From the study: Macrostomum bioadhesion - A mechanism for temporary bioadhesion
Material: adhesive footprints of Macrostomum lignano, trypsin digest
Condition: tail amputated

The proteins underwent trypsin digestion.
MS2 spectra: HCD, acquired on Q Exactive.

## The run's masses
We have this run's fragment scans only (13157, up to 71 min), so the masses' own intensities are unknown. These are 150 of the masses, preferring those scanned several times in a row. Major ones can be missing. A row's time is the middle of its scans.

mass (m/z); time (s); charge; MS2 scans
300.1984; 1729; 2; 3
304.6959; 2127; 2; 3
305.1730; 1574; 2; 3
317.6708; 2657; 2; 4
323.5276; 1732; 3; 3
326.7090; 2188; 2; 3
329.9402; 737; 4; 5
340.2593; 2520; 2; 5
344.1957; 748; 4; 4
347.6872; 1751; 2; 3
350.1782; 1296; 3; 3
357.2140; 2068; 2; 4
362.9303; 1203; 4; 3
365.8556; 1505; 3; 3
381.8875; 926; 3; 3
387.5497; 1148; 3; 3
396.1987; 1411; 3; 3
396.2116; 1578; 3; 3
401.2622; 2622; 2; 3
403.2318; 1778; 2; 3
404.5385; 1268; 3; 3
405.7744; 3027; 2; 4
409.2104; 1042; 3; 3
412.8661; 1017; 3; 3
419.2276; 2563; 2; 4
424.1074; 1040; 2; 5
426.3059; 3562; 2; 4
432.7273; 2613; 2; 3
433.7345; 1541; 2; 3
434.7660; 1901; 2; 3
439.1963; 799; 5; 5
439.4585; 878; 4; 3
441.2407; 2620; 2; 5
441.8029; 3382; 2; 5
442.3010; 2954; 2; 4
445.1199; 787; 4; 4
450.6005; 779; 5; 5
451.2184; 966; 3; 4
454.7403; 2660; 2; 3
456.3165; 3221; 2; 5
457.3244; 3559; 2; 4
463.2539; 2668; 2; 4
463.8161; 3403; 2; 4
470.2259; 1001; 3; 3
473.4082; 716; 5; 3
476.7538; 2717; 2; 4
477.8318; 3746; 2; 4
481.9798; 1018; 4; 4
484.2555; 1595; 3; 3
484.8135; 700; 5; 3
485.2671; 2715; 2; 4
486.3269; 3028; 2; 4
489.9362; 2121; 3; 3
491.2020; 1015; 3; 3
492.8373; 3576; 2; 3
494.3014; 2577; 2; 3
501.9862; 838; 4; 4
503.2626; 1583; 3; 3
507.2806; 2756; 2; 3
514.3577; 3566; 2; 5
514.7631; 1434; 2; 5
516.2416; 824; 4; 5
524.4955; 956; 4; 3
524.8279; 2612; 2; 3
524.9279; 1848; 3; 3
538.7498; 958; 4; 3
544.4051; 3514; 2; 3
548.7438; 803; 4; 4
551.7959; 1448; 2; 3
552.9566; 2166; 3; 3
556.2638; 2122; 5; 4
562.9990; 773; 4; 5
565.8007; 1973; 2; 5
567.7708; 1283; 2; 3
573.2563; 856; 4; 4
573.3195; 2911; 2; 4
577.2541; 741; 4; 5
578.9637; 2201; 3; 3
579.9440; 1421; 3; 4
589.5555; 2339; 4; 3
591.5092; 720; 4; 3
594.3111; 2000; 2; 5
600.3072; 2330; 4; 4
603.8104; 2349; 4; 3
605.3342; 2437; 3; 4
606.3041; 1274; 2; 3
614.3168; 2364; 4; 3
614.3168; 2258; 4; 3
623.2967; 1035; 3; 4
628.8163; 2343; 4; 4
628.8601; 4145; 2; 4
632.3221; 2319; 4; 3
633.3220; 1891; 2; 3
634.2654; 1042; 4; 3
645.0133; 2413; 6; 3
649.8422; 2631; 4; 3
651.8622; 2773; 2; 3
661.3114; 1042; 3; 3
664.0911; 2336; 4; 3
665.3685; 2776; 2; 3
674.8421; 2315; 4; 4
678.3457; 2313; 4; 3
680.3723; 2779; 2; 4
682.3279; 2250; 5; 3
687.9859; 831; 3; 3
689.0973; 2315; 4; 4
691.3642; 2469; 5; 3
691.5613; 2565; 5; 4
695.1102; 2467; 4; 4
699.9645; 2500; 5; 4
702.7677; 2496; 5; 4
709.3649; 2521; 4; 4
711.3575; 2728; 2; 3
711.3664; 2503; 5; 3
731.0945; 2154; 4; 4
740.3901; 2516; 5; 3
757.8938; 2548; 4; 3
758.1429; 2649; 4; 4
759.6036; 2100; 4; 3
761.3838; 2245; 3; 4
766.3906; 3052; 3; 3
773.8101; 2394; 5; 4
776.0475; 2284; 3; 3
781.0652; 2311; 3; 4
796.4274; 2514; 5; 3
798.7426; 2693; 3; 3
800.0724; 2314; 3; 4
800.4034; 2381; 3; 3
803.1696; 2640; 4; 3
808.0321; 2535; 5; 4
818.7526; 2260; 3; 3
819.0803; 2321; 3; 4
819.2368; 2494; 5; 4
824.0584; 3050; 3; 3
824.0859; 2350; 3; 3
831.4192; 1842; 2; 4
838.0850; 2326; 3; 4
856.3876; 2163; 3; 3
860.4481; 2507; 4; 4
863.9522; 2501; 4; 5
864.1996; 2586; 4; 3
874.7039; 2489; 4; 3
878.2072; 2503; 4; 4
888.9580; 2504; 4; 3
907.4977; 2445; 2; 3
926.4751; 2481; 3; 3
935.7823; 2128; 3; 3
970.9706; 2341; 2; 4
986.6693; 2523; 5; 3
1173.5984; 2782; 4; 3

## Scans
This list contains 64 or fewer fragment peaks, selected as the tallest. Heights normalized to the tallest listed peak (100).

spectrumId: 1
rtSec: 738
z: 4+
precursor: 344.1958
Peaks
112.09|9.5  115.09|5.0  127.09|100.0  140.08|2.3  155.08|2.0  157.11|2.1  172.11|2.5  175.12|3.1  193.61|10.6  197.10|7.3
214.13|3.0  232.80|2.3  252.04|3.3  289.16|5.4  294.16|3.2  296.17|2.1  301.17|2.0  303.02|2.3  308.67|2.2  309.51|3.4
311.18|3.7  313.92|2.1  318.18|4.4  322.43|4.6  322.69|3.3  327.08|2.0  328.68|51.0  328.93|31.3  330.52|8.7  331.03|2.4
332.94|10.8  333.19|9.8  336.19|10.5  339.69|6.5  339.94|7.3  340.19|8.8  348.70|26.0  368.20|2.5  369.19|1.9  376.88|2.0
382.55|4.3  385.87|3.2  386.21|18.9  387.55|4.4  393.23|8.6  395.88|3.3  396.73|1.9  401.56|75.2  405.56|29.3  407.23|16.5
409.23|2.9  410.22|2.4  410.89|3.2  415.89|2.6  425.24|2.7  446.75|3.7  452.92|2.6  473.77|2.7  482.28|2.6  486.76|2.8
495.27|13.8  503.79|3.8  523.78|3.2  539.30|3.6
Best match: KWARHLGHVNR
Match confidence: fairly high
Peaks accounted for: imm. R-NH3 112.09, y_1-H2O 157.11, y_1 175.12, b_3++ 193.61, y_2 289.16, parent-H2O++++ 339.69, parent-NH3++++ 339.94, b_5++ 340.19, b_3-H2O 368.20, b_3-NH3 369.19, b_3 386.21, b_6++ 396.73, y_10+++ 415.89, b_7++ 425.24

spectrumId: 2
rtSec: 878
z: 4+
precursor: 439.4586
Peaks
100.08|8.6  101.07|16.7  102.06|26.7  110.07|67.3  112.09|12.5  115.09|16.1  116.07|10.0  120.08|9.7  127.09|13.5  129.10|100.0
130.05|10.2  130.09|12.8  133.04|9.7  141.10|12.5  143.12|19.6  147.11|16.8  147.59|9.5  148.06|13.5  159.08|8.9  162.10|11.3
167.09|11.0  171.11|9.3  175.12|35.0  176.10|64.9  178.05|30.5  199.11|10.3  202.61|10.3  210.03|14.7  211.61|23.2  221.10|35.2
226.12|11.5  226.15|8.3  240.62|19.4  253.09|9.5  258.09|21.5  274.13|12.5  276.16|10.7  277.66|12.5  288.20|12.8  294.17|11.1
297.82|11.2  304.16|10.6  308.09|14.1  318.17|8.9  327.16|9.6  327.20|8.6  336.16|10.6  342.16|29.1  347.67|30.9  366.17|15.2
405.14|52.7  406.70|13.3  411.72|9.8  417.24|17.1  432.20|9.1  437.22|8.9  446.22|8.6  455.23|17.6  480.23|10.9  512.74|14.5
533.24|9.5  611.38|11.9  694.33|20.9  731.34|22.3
Best match: RHE(cam)VDKSDPTKPC(cam)E
Match confidence: very low
Alternatives: (cam)-RHEVDKSDPTKPC(cam)E [very low]; RH(cam)EVDKSDPTKPC(cam)E [very low]
The site of the modification is ambiguous.
Peaks accounted for, assuming the first: imm. E 102.06, imm. H 110.07, imm. R-NH3 112.09, y_1-H2O 130.05, imm. C(cam) 133.04, b_2++ 147.59, y_1 148.06, b_3++ 240.62, b_2-H2O 276.16, b_2 294.17, y_2 308.09, PTK internal 327.20, b_8+++ 342.16, b_5++ 347.67, y_6++ 366.17, y_3 405.14, b_6++ 411.72, b_7-H2O++ 446.22, b_7++ 455.23, b_3 480.23, b_8++ 512.74, y_4 533.24, b_5 694.33, y_6 731.34

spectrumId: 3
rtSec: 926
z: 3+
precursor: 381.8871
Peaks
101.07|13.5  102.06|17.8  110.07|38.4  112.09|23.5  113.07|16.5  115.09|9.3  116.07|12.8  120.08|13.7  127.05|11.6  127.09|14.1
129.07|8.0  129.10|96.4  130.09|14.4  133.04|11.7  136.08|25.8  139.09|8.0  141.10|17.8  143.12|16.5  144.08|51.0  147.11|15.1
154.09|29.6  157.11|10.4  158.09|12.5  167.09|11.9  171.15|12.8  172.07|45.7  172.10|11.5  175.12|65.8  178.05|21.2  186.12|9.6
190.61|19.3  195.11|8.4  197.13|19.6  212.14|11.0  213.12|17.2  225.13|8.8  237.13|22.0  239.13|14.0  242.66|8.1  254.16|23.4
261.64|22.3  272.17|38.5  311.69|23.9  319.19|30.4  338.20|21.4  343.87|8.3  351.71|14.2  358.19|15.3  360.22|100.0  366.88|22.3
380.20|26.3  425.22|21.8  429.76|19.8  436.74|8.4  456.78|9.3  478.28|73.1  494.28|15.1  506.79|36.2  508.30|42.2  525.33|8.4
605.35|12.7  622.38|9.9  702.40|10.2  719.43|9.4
Best match: (cam)-GGPRPPPRPR
Match confidence: medium
Peaks accounted for: imm. R-NH3 112.09, a_2 144.08, y_1-H2O 157.11, y_1-NH3 158.09, b_2 172.07, y_1 175.12, PP internal 195.11, b_4++ 213.12, y_2-H2O 254.16, b_5++ 261.64, y_2 272.17, y_5++ 311.69, y_9+++ 343.87, y_6-NH3++ 351.71, y_6++ 360.22, b_4 425.22, y_7-NH3++ 429.76, b_8++ 436.74, y_8-NH3++ 478.28, y_9-NH3++ 506.79, y_4-NH3 508.30, y_4 525.33, y_5-NH3 605.35, y_5 622.38, y_6-NH3 702.40, y_6 719.43

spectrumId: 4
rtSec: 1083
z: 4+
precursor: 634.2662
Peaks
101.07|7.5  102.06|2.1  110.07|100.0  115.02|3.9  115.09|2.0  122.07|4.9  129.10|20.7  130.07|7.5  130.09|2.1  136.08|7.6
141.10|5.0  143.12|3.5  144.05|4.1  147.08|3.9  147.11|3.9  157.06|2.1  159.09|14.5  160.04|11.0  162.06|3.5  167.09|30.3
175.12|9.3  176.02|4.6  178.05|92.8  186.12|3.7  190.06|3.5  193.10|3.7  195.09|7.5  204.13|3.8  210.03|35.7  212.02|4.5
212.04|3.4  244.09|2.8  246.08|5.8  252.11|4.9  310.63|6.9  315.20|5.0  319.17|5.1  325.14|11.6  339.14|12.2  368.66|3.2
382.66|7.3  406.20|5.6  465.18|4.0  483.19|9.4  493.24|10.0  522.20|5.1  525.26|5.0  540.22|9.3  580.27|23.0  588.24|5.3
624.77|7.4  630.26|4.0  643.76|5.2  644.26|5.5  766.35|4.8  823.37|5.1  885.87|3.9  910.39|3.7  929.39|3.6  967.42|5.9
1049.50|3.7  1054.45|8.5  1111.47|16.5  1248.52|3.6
Best match: (cam)-HGSGSGHSSSYGQHGSGSGWSSSSGR
Match confidence: low
Alternatives: H(cam)GSGSGHSSSYGQHGSGSGWSSSSGR [very low]
The site of the modification is ambiguous.
Peaks accounted for, assuming the first: imm. Q 101.07, imm. H 110.07, imm. Y 136.08, imm. W 159.09, a_1 167.09, y_1 175.12, b_1 195.09, b_2 252.11, y_3 319.17, b_3 339.14, b_8++ 382.66, y_4 406.20, b_5-H2O 465.18, b_5 483.19, y_5 493.24, b_6-H2O 522.20, b_6 540.22, y_6 580.27, y_13++ 624.77, b_13++ 643.76, b_13++ isotope 644.26, y_7 766.35, y_8 823.37, y_9 910.39, y_19++ 929.39, y_10 967.42, y_11 1054.45, y_12 1111.47, y_13 1248.52

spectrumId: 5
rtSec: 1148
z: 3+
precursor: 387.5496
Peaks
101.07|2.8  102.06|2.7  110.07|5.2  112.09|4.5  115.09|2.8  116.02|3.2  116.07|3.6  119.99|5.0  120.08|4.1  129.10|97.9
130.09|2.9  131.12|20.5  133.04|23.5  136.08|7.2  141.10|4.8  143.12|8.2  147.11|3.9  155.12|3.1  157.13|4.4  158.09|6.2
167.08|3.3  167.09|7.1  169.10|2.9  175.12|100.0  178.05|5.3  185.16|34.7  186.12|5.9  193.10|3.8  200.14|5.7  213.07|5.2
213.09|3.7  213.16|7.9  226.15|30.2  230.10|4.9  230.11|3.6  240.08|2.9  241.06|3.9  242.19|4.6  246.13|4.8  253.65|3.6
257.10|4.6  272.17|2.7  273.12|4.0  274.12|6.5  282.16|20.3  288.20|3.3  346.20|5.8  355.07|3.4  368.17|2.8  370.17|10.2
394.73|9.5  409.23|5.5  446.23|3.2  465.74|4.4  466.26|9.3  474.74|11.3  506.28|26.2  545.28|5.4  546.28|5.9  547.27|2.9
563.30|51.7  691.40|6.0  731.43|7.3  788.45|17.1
Best match: VLC(cam)PKPPH(cam)R
Match confidence: medium
Peaks accounted for: imm. H 110.07, imm. R-NH3 112.09, imm. C(cam) 133.04, y_1-NH3 158.09, y_1 175.12, a_2 185.16, b_2 213.16, PK internal 226.15, LC(cam)-CO internal 246.13, LC(cam) internal 274.12, y_4++ 282.16, y_5++ 346.20, y_6++ 394.73, y_3 466.26, y_7++ 474.74, y_4-NH3 546.28, y_4 563.30, y_5 691.40, y_6 788.45

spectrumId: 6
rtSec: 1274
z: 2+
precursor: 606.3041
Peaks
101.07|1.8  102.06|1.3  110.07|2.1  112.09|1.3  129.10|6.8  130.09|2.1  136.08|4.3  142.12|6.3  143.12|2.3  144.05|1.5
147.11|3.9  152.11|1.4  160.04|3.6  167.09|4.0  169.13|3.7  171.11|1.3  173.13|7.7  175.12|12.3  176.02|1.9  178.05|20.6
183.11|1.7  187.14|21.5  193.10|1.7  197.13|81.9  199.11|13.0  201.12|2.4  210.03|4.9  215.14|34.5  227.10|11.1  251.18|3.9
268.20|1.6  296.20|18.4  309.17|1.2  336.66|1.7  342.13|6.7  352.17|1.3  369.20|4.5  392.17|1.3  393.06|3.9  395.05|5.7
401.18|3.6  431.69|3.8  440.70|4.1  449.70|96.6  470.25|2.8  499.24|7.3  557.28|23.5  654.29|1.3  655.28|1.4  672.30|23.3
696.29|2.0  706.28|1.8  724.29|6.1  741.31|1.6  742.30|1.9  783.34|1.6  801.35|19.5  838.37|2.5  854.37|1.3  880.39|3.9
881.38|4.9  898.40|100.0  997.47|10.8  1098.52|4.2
Best match: ITVPEDSTH(cam)R
Match confidence: fairly high
Peaks accounted for: imm. E 102.06, imm. H 110.07, imm. R-NH3 112.09, TV-CO internal 173.13, y_1 175.12, TV-H2O internal 183.11, a_2 187.14, b_2-H2O 197.13, PE-CO internal 199.11, TV internal 201.12, b_2 215.14, PE internal 227.10, b_3-H2O 296.20, y_5++ 336.66, PED internal 342.13, y_2-NH3 352.17, y_2 369.20, y_6-H2O++ 392.17, y_6++ 401.18, y_7-H2O++ 440.70, y_7++ 449.70, y_3 470.25, y_8++ 499.24, y_4 557.28, y_5-H2O 654.29, y_5-NH3 655.28, y_5 672.30, PEDSTH(cam) internal 724.29, y_6-H2O 783.34, y_6 801.35, y_7-H2O 880.39, y_7-NH3 881.38, y_7 898.40, y_8 997.47, y_9 1098.52

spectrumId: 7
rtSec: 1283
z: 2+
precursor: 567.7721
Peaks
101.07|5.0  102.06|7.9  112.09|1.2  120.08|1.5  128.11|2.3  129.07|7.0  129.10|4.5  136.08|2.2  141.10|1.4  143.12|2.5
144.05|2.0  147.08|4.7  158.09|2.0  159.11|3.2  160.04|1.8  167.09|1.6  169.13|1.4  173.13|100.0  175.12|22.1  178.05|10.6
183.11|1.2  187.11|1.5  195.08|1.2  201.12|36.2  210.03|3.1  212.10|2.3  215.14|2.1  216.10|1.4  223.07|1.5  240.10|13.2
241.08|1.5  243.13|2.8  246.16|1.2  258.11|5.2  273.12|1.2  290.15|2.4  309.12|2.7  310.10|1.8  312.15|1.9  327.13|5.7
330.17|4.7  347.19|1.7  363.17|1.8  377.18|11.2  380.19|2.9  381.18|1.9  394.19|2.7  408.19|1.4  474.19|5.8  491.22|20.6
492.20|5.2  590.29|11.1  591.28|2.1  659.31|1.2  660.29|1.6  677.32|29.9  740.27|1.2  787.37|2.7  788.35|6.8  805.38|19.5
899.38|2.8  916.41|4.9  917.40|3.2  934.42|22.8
Best match: SLEQSVNSDR
Match confidence: high
Peaks accounted for: imm. Q 101.07, imm. E 102.06, imm. R-NH3 112.09, y_1-NH3 158.09, SV-CO internal 159.11, a_2 173.13, y_1 175.12, b_2-H2O 183.11, SV internal 187.11, b_2 201.12, LE-CO internal 215.14, QS internal 216.10, EQ-H2O internal 240.10, LE internal 243.13, EQ internal 258.11, y_2-NH3 273.12, y_2 290.15, b_3-H2O 312.15, b_3 330.17, y_3 377.18, y_7-H2O++ 394.19, y_4-NH3 474.19, y_4 491.22, y_5 590.29, y_6-H2O 659.31, y_6-NH3 660.29, y_6 677.32, y_7-H2O 787.37, y_7-NH3 788.35, y_7 805.38, y_8-H2O 916.41, y_8-NH3 917.40, y_8 934.42

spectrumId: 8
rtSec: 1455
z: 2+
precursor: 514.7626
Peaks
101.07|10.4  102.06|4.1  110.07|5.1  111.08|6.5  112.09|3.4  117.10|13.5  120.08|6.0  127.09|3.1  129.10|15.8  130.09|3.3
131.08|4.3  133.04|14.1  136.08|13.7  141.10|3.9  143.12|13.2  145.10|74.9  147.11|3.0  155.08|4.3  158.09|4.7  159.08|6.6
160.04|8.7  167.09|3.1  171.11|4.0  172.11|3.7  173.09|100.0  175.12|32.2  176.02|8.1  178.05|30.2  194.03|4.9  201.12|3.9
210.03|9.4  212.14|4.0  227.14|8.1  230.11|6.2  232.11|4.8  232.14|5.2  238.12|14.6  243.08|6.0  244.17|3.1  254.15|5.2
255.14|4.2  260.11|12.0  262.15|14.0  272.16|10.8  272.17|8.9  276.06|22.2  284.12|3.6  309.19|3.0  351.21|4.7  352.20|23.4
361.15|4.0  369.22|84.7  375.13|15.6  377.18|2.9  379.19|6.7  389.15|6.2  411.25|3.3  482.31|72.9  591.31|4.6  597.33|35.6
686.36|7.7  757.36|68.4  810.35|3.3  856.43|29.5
Best match: TAVC(cam)DIPPR
Match confidence: high
Peaks accounted for: imm. R-NH3 112.09, imm. C(cam) 133.04, AV-CO internal 143.12, a_2 145.10, b_2-H2O 155.08, y_1-NH3 158.09, AV internal 171.11, b_2 173.09, y_1 175.12, VC(cam)-CO internal 232.11, a_3 244.17, b_3-H2O 254.15, y_2-NH3 255.14, VC(cam) internal 260.11, b_3 272.16, y_2 272.17, C(cam)D internal 276.06, y_3-H2O 351.21, y_3-NH3 352.20, y_3 369.22, VC(cam)D internal 375.13, y_6++ 379.19, C(cam)DI internal 389.15, y_4 482.31, y_5 597.33, y_7 856.43

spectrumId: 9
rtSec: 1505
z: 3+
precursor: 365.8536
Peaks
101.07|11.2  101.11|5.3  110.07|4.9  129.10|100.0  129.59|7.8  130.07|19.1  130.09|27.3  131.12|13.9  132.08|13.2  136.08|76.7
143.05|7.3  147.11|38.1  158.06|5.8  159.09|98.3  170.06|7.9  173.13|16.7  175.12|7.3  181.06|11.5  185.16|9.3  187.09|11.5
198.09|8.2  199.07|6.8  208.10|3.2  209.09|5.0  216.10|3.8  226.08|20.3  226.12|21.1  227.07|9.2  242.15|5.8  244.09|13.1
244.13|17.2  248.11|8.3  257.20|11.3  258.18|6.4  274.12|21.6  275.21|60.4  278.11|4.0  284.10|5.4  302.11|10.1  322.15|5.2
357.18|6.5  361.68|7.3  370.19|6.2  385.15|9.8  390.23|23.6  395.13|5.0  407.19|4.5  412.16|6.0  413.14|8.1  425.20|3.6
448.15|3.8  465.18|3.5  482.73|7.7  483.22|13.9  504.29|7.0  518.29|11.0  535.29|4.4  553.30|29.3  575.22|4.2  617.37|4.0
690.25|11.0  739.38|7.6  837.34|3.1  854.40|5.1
Best match: IQDWYDKK
Match confidence: high
Peaks accounted for: imm. Q 101.07, imm. K 101.11, y_1-H2O 129.10, y_2-NH3++ 129.59, y_1-NH3 130.09, imm. Y 136.08, y_1 147.11, imm. W 159.09, QD-CO internal 216.10, b_2 242.15, QD internal 244.09, DK internal 244.13, y_2-H2O 257.20, y_2-NH3 258.18, DW-CO internal 274.12, y_2 275.21, DW internal 302.11, b_3 357.18, y_5-NH3++ 361.68, y_5++ 370.19, y_3 390.23, YDK internal 407.19, DWY internal 465.18, y_7-H2O++ 482.73, y_7-NH3++ 483.22, y_4-H2O 535.29, y_4 553.30, y_5 739.38, y_6 854.40

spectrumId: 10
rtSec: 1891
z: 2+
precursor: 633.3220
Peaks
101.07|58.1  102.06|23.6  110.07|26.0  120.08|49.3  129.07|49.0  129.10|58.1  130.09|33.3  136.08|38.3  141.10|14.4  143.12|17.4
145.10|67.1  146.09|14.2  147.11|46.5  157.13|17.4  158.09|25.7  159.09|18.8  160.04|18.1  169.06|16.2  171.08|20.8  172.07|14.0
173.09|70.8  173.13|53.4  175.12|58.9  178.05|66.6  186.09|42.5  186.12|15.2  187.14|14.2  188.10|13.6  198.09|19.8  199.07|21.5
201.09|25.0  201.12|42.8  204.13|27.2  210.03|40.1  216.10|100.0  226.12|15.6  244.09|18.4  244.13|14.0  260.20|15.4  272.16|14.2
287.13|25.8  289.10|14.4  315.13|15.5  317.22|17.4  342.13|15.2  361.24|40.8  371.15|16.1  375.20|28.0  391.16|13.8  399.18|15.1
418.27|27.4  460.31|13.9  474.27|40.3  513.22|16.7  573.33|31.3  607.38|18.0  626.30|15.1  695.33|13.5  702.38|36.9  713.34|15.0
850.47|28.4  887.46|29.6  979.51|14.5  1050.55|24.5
Best match: TNAENEFVTIK
Match confidence: high
Peaks accounted for: imm. E 102.06, imm. F 120.08, y_1-H2O 129.10, y_1-NH3 130.09, y_1 147.11, a_2 188.10, b_2-H2O 198.09, b_2-NH3 199.07, b_2 216.10, y_2 260.20, b_3 287.13, NAE internal 315.13, y_3 361.24, NEF internal 391.16, y_4 460.31, y_5 607.38, y_7 850.47, y_8 979.51, y_9 1050.55

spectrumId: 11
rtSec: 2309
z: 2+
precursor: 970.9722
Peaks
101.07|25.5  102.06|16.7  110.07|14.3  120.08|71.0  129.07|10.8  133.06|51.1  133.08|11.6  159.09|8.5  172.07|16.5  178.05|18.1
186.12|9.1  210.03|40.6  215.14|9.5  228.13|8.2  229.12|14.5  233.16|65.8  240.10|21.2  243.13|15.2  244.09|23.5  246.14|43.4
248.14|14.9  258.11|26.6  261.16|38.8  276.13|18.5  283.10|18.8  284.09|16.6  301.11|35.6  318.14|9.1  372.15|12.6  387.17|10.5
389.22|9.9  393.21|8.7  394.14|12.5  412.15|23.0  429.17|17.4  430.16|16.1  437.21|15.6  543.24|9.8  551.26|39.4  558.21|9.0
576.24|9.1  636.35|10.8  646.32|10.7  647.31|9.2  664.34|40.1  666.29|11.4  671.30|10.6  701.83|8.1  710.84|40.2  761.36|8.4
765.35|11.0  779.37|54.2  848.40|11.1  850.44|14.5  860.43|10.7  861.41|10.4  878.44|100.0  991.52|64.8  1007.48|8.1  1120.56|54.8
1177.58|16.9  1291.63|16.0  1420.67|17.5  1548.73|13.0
Best match: LGEHNIDVLEGNEQFIN
Match confidence: high
Peaks accounted for: imm. Q 101.07, imm. E 102.06, imm. H 110.07, imm. F 120.08, y_1 133.06, GN internal 172.07, LE-CO internal 215.14, y_2-H2O 228.13, y_2-NH3 229.12, FI-CO internal 233.16, EQ-H2O internal 240.10, LE internal 243.13, NE internal 244.09, y_2 246.14, QF-CO internal 248.14, EQ internal 258.11, FI internal 261.16, QF internal 276.13, EGN-H2O internal 283.10, EGN internal 301.11, NEQ internal 372.15, QFI internal 389.22, y_3 393.21, GNEQ internal 429.17, EGNE internal 430.16, b_4 437.21, b_5 551.26, a_6 636.35, b_12++ 646.32, b_6-NH3 647.31, b_6 664.34, b_13-H2O++ 701.83, b_13++ 710.84, b_7-H2O 761.36, b_7 779.37, b_15++ 848.40, a_8 850.44, b_8-H2O 860.43, b_8-NH3 861.41, b_8 878.44, b_9 991.52, b_10 1120.56, b_11 1177.58, b_12 1291.63, b_13 1420.67, b_14 1548.73

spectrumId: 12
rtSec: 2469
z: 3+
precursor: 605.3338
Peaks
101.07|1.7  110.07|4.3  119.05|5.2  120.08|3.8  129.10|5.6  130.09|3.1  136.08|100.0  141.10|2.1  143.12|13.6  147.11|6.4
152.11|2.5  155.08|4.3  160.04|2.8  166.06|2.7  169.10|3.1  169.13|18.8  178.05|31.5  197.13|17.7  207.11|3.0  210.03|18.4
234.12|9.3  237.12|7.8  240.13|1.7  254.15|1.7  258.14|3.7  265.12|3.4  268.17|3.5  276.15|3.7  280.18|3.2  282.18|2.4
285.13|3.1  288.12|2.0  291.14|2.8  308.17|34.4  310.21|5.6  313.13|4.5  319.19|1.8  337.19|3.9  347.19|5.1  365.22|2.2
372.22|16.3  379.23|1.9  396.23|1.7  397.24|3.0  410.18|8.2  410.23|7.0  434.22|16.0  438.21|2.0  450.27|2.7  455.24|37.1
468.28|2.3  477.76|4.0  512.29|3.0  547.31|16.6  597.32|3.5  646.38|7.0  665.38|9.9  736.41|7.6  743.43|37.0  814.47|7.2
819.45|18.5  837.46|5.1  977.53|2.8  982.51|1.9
Best match: (cam)-IHFPLATYAPVISAEK
Match confidence: low
Alternatives: IH(cam)FPLATYAPVISAEK [very low]
The site of the modification is ambiguous.
Peaks accounted for, assuming the first: imm. H 110.07, imm. F 120.08, y_1-H2O 129.10, y_1-NH3 130.09, imm. Y 136.08, AP-CO internal 141.10, a_1 143.12, y_1 147.11, AP internal 169.10, PV-CO internal 169.13, PV internal 197.13, TY-CO internal 237.12, y_2-H2O 258.14, TY internal 265.12, APV internal 268.17, y_2 276.15, a_2 280.18, PLA internal 282.18, HF internal 285.13, SAE internal 288.12, b_2 308.17, PVI internal 310.21, y_3 347.19, y_7++ 372.22, PVIS internal 397.24, b_7-H2O++ 410.23, y_4 434.22, b_3 455.24, PVISA internal 468.28, y_5 547.31, PVISAE internal 597.32, y_6 646.38, b_5 665.38, b_6 736.41, y_7 743.43, y_8 814.47, b_7-H2O 819.45, b_7 837.46, y_9 977.53, b_8-H2O 982.51

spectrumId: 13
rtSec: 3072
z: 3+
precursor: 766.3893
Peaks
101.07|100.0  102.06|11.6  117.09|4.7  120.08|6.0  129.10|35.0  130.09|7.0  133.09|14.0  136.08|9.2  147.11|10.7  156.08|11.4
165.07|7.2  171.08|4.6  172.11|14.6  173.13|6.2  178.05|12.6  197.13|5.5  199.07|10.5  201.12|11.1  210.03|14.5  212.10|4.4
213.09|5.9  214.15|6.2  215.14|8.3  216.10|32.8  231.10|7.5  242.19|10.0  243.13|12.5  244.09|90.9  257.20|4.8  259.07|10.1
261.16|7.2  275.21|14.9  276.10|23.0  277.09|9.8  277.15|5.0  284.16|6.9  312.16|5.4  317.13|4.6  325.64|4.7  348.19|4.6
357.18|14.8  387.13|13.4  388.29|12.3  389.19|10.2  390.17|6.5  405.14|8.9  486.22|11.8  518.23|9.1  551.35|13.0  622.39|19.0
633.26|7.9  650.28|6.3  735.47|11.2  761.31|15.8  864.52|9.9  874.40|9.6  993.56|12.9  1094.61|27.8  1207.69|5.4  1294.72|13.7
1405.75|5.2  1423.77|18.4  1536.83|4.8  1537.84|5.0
Best match: (cam)-ADLEM(ox)QIESLTEELAYLKK
Match confidence: medium
Peaks accounted for: a_1 101.07, imm. E 102.06, y_1-H2O 129.10, y_1-NH3 130.09, imm. Y 136.08, y_1 147.11, SL-CO internal 173.13, LT-H2O internal 197.13, SL internal 201.12, TE-H2O internal 213.09, LT internal 215.14, a_2 216.10, TE internal 231.10, LK internal 242.19, LE internal 243.13, b_2 244.09, y_2-H2O 257.20, EM(ox)-H2O internal 259.07, y_2 275.21, M(ox)Q internal 276.10, EM(ox) internal 277.09, YL internal 277.15, LAY internal 348.19, b_3 357.18, EM(ox)Q-H2O internal 387.13, y_3 388.29, M(ox)QI internal 389.19, LEM(ox) internal 390.17, EM(ox)Q internal 405.14, b_4 486.22, LEM(ox)Q internal 518.23, y_4 551.35, y_5 622.39, b_5 633.26, y_6 735.47, b_6 761.31, y_7 864.52, b_7 874.40, y_8 993.56, y_9 1094.61, y_10 1207.69, y_11 1294.72, y_12-H2O 1405.75, y_12 1423.77

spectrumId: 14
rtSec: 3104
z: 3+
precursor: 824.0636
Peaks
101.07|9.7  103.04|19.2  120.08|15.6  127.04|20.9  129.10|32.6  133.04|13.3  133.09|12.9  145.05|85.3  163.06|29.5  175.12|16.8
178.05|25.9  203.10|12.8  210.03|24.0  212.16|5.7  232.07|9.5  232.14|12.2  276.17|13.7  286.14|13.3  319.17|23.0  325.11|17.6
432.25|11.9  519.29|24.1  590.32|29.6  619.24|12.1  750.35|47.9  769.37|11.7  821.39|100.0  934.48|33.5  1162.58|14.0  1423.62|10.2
Best match: TTTSAETLTC(cam)LEDLIAC(cam)ASISGR
Match confidence: high
Peaks accounted for: imm. C(cam) 133.04, y_1 175.12, b_2 203.10, AC(cam) internal 232.07, y_2 232.14, b_3-H2O 286.14, y_3 319.17, y_4 432.25, y_5 519.29, y_6 590.32, y_7 750.35, y_8 821.39, y_9 934.48, y_11 1162.58, b_13 1423.62

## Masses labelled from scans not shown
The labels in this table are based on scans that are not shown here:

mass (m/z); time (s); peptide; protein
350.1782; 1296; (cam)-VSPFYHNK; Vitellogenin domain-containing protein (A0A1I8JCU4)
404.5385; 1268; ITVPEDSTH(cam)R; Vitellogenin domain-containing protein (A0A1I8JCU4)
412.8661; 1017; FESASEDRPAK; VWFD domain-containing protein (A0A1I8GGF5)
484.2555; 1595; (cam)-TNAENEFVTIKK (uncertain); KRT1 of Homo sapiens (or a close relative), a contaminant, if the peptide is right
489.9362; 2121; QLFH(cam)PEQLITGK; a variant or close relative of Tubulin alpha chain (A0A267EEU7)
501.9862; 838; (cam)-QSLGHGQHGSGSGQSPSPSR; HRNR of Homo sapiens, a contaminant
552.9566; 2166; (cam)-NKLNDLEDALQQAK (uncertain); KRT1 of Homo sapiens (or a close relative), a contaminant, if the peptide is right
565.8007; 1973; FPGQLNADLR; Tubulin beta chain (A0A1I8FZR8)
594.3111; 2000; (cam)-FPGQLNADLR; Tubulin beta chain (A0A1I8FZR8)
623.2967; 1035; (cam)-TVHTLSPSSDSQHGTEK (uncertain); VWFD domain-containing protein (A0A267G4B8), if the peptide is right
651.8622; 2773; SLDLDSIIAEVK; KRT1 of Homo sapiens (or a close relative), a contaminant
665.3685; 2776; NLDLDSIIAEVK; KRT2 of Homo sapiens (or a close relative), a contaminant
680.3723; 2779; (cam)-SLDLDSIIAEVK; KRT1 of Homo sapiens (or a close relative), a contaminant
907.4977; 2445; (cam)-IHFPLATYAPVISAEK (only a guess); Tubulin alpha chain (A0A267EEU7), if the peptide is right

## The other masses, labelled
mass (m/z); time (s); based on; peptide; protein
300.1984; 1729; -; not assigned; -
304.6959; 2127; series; likely a PEG-type polymer or detergent, one of a series with steps of C2H4O; -
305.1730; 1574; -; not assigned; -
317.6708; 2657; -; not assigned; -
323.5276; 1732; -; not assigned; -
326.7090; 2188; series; likely a PEG-type polymer or detergent, one of a series with steps of C2H4O; -
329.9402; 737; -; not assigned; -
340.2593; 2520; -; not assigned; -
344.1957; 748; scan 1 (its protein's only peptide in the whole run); KWARHLGHVNR; ANK_REP_REGION domain-containing protein (A0A1I8F4P9) (rests on one peptide)
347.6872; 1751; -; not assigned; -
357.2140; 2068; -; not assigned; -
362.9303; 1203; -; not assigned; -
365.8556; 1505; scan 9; IQDWYDKK; KRT9 of Homo sapiens (or a close relative), a contaminant
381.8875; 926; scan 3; (cam)-GGPRPPPRPR (uncertain); VWFA domain-containing protein (A0A267H255), if the peptide is right
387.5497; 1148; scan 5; VLC(cam)PKPPH(cam)R (uncertain); VWFA domain-containing protein (A0A1I8JFZ9), if the peptide is right
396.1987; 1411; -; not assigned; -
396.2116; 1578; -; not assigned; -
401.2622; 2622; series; likely a PEG-type polymer or detergent, one of a series with steps of C2H4O; -
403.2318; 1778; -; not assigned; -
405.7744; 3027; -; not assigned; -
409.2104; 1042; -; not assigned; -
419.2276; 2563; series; likely a PEG-type polymer or detergent, one of a series with steps of C2H4O; -
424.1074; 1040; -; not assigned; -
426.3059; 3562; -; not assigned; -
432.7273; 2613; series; likely a PEG-type polymer or detergent, one of a series with steps of C2H4O; -
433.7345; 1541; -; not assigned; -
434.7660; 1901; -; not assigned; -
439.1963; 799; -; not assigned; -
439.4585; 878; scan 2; RHE(cam)VDKSDPTKPC(cam)E (site uncertain); Uncharacterized protein (A0A267EEH9)
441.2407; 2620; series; likely a PEG-type polymer or detergent, one of a series with steps of C2H4O; -
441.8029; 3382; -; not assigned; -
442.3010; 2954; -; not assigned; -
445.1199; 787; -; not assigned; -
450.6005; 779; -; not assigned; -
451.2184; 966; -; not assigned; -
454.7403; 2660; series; likely a PEG-type polymer or detergent, one of a series with steps of C2H4O; -
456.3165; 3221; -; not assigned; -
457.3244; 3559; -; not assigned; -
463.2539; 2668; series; likely a PEG-type polymer or detergent, one of a series with steps of C2H4O; -
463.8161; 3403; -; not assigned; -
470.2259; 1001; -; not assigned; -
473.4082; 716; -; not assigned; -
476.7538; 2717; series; likely a PEG-type polymer or detergent, one of a series with steps of C2H4O; -
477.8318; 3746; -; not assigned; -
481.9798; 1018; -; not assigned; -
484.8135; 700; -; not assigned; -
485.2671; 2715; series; likely a PEG-type polymer or detergent, one of a series with steps of C2H4O; -
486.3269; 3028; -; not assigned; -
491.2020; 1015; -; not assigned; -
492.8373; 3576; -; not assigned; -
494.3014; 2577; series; likely a PEG-type polymer or detergent, one of a series with steps of C2H4O; -
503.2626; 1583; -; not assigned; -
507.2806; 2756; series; likely a PEG-type polymer or detergent, one of a series with steps of C2H4O; -
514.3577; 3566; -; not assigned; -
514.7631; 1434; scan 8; TAVC(cam)DIPPR; Tubulin beta chain (A0A1I8FZR8)
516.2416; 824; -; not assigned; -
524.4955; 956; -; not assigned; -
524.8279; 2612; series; likely a PEG-type polymer or detergent, one of a series with steps of C2H4O; -
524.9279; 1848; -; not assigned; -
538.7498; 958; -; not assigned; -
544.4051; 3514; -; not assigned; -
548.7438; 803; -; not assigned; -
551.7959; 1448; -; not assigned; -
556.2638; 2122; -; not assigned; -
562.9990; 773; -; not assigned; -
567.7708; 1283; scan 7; SLEQSVNSDR; WSC domain-containing protein (A0A267G580)
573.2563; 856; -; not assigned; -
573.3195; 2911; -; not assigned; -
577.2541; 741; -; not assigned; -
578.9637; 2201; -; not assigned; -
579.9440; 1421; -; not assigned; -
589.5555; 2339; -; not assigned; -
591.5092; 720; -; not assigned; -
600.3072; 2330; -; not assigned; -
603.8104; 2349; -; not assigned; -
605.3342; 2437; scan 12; (cam)-IHFPLATYAPVISAEK (only a guess); Tubulin alpha chain (A0A267EEU7), if the peptide is right
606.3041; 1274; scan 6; ITVPEDSTH(cam)R; Vitellogenin domain-containing protein (A0A1I8JCU4)
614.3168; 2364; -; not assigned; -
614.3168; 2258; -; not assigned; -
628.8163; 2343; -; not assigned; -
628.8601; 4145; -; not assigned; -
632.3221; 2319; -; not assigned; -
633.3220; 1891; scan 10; TNAENEFVTIK; KRT1 of Homo sapiens (or a close relative), a contaminant
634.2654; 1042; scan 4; (cam)-HGSGSGHSSSYGQHGSGSGWSSSSGR (site uncertain); HRNR of Homo sapiens, a contaminant
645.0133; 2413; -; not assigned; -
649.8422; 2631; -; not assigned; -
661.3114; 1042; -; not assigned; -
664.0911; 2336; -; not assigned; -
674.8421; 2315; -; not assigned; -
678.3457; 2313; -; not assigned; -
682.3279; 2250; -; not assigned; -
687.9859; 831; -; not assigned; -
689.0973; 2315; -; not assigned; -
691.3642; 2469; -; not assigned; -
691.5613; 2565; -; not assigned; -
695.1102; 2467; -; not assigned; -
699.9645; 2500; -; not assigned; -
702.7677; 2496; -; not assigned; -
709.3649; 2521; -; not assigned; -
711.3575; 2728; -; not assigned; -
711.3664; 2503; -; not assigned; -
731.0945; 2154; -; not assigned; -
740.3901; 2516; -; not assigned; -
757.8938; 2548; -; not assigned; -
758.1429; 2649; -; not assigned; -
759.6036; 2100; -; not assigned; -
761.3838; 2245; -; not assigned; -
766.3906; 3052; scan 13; (cam)-ADLEM(ox)QIESLTEELAYLKK (uncertain); KRT10 of Homo sapiens (or a close relative), a contaminant, if the peptide is right
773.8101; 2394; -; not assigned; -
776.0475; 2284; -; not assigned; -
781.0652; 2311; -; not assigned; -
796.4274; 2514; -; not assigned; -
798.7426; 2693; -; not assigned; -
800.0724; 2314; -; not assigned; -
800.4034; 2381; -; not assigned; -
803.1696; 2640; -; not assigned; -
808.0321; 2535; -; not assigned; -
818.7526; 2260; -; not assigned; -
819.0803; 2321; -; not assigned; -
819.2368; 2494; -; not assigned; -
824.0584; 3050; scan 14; TTTSAETLTC(cam)LEDLIAC(cam)ASISGR; CTCK domain-containing protein (A0A267DH00)
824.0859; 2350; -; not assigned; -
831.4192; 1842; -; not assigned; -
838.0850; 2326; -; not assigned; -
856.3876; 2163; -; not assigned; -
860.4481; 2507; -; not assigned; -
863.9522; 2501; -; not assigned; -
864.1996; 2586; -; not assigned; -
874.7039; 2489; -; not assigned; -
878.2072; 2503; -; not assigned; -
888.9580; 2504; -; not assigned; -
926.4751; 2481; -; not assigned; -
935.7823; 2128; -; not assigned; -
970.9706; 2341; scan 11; LGEHNIDVLEGNEQFIN; Trypsin (P00761) of Sus scrofa, a contaminant
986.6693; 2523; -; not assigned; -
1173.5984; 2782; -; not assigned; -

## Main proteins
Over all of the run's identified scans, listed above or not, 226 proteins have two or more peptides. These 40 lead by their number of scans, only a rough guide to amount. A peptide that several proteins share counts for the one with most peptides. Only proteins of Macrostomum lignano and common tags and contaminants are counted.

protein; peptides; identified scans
Trypsin (P00761, Sus scrofa), a common contaminant; 13; 273
VWFD domain-containing protein (A0A1I8GGF5); 140; 258
Vitellogenin domain-containing protein (A0A1I8JCU4); 96; 250
VWFD domain-containing protein (BOX15_Mlig008746g5, A0A267G4B8); 84; 173
VWFA domain-containing protein (A0A1I8G8D6); 111; 167
Keratin, type II cytoskeletal 1 (KRT1, P04264, Homo sapiens), a common contaminant; 48; 132
GON domain-containing protein (A0A1I8G1P9); 86; 129
WSC domain-containing protein (BOX15_Mlig032065g1, A0A267G580); 54; 112
VWFA domain-containing protein (A0A1I8JFZ9); 50; 88
VWFA domain-containing protein (BOX15_Mlig022224g1, A0A267GJ37); 51; 84
Tubulin beta chain (A0A1I8FZR8); 21; 76
Tubulin alpha chain (BOX15_Mlig020414g1, A0A267EEU7); 26; 72
Keratin, type I cytoskeletal 10 (KRT10, P13645, Homo sapiens), a common contaminant; 34; 71
VWFA domain-containing protein (BOX15_Mlig011403g2, A0A267FF17); 41; 70
Vitellogenin domain-containing protein (BOX15_Mlig024341g3, A0A267GF58); 48; 66
Keratin, type II cytoskeletal 2 epidermal (KRT2, P35908, Homo sapiens), a common contaminant; 33; 57
Keratin, type I cytoskeletal 9 (KRT9, P35527, Homo sapiens), a common contaminant; 27; 57
SCO-spondin (BOX15_Mlig000138g1, A0A267FNX5); 36; 54
VWFD domain-containing protein (BOX15_Mlig026472g1, A0A267H9D8); 33; 50
VWFA domain-containing protein (BOX15_Mlig028212g1, A0A267GD50); 18; 41
SHSP domain-containing protein (BOX15_Mlig011207g2, A0A267EKQ7); 15; 33
Ig-like domain-containing protein (A0A1I8I158); 18; 31
Uncharacterized protein (BOX15_Mlig025420g2, A0A267GDJ0); 24; 27
Keratin, type II cytoskeletal 5 (KRT5, P13647, Homo sapiens), a common contaminant; 18; 26
CUB domain-containing protein (BOX15_Mlig033186g1, A0A267GF93); 22; 24
DHC_N1 domain-containing protein (A0A1I8HMD7); 20; 22
Hornerin (HRNR, Q86YZ3, Homo sapiens), a common contaminant; 10; 20
VWFA domain-containing protein (A0A1I8H6R5); 13; 19
VWFA domain-containing protein (BOX15_Mlig025149g2, A0A267H255); 12; 19
MACPF domain-containing protein (BOX15_Mlig022132g2, A0A267E1U5); 16; 18
ATP synthase subunit alpha (A0A1I8I806); 13; 17
ADP/ATP translocase (BOX15_Mlig015634g1, A0A267FYQ0); 12; 17
Elongation factor 1-alpha (A0A1I8GGZ6); 7; 17
Keratin, type I cytoskeletal 14 (KRT14, P02533, Homo sapiens), a common contaminant; 13; 16
Heat shock protein 90 (hsp90, A0A0M4HFL9); 12; 16
Actin (BOX15_Mlig032221g1, A0A267GD08); 10; 16
CUB domain-containing protein (A0A1I8GBD5); 8; 16
Calmodulin (A0A1I8HMP7); 9; 15
Uncharacterized protein (BOX15_Mlig017599g1, A0A267EEH9); 5; 15
ANK_REP_REGION domain-containing protein (A0A1I8IA76); 7; 14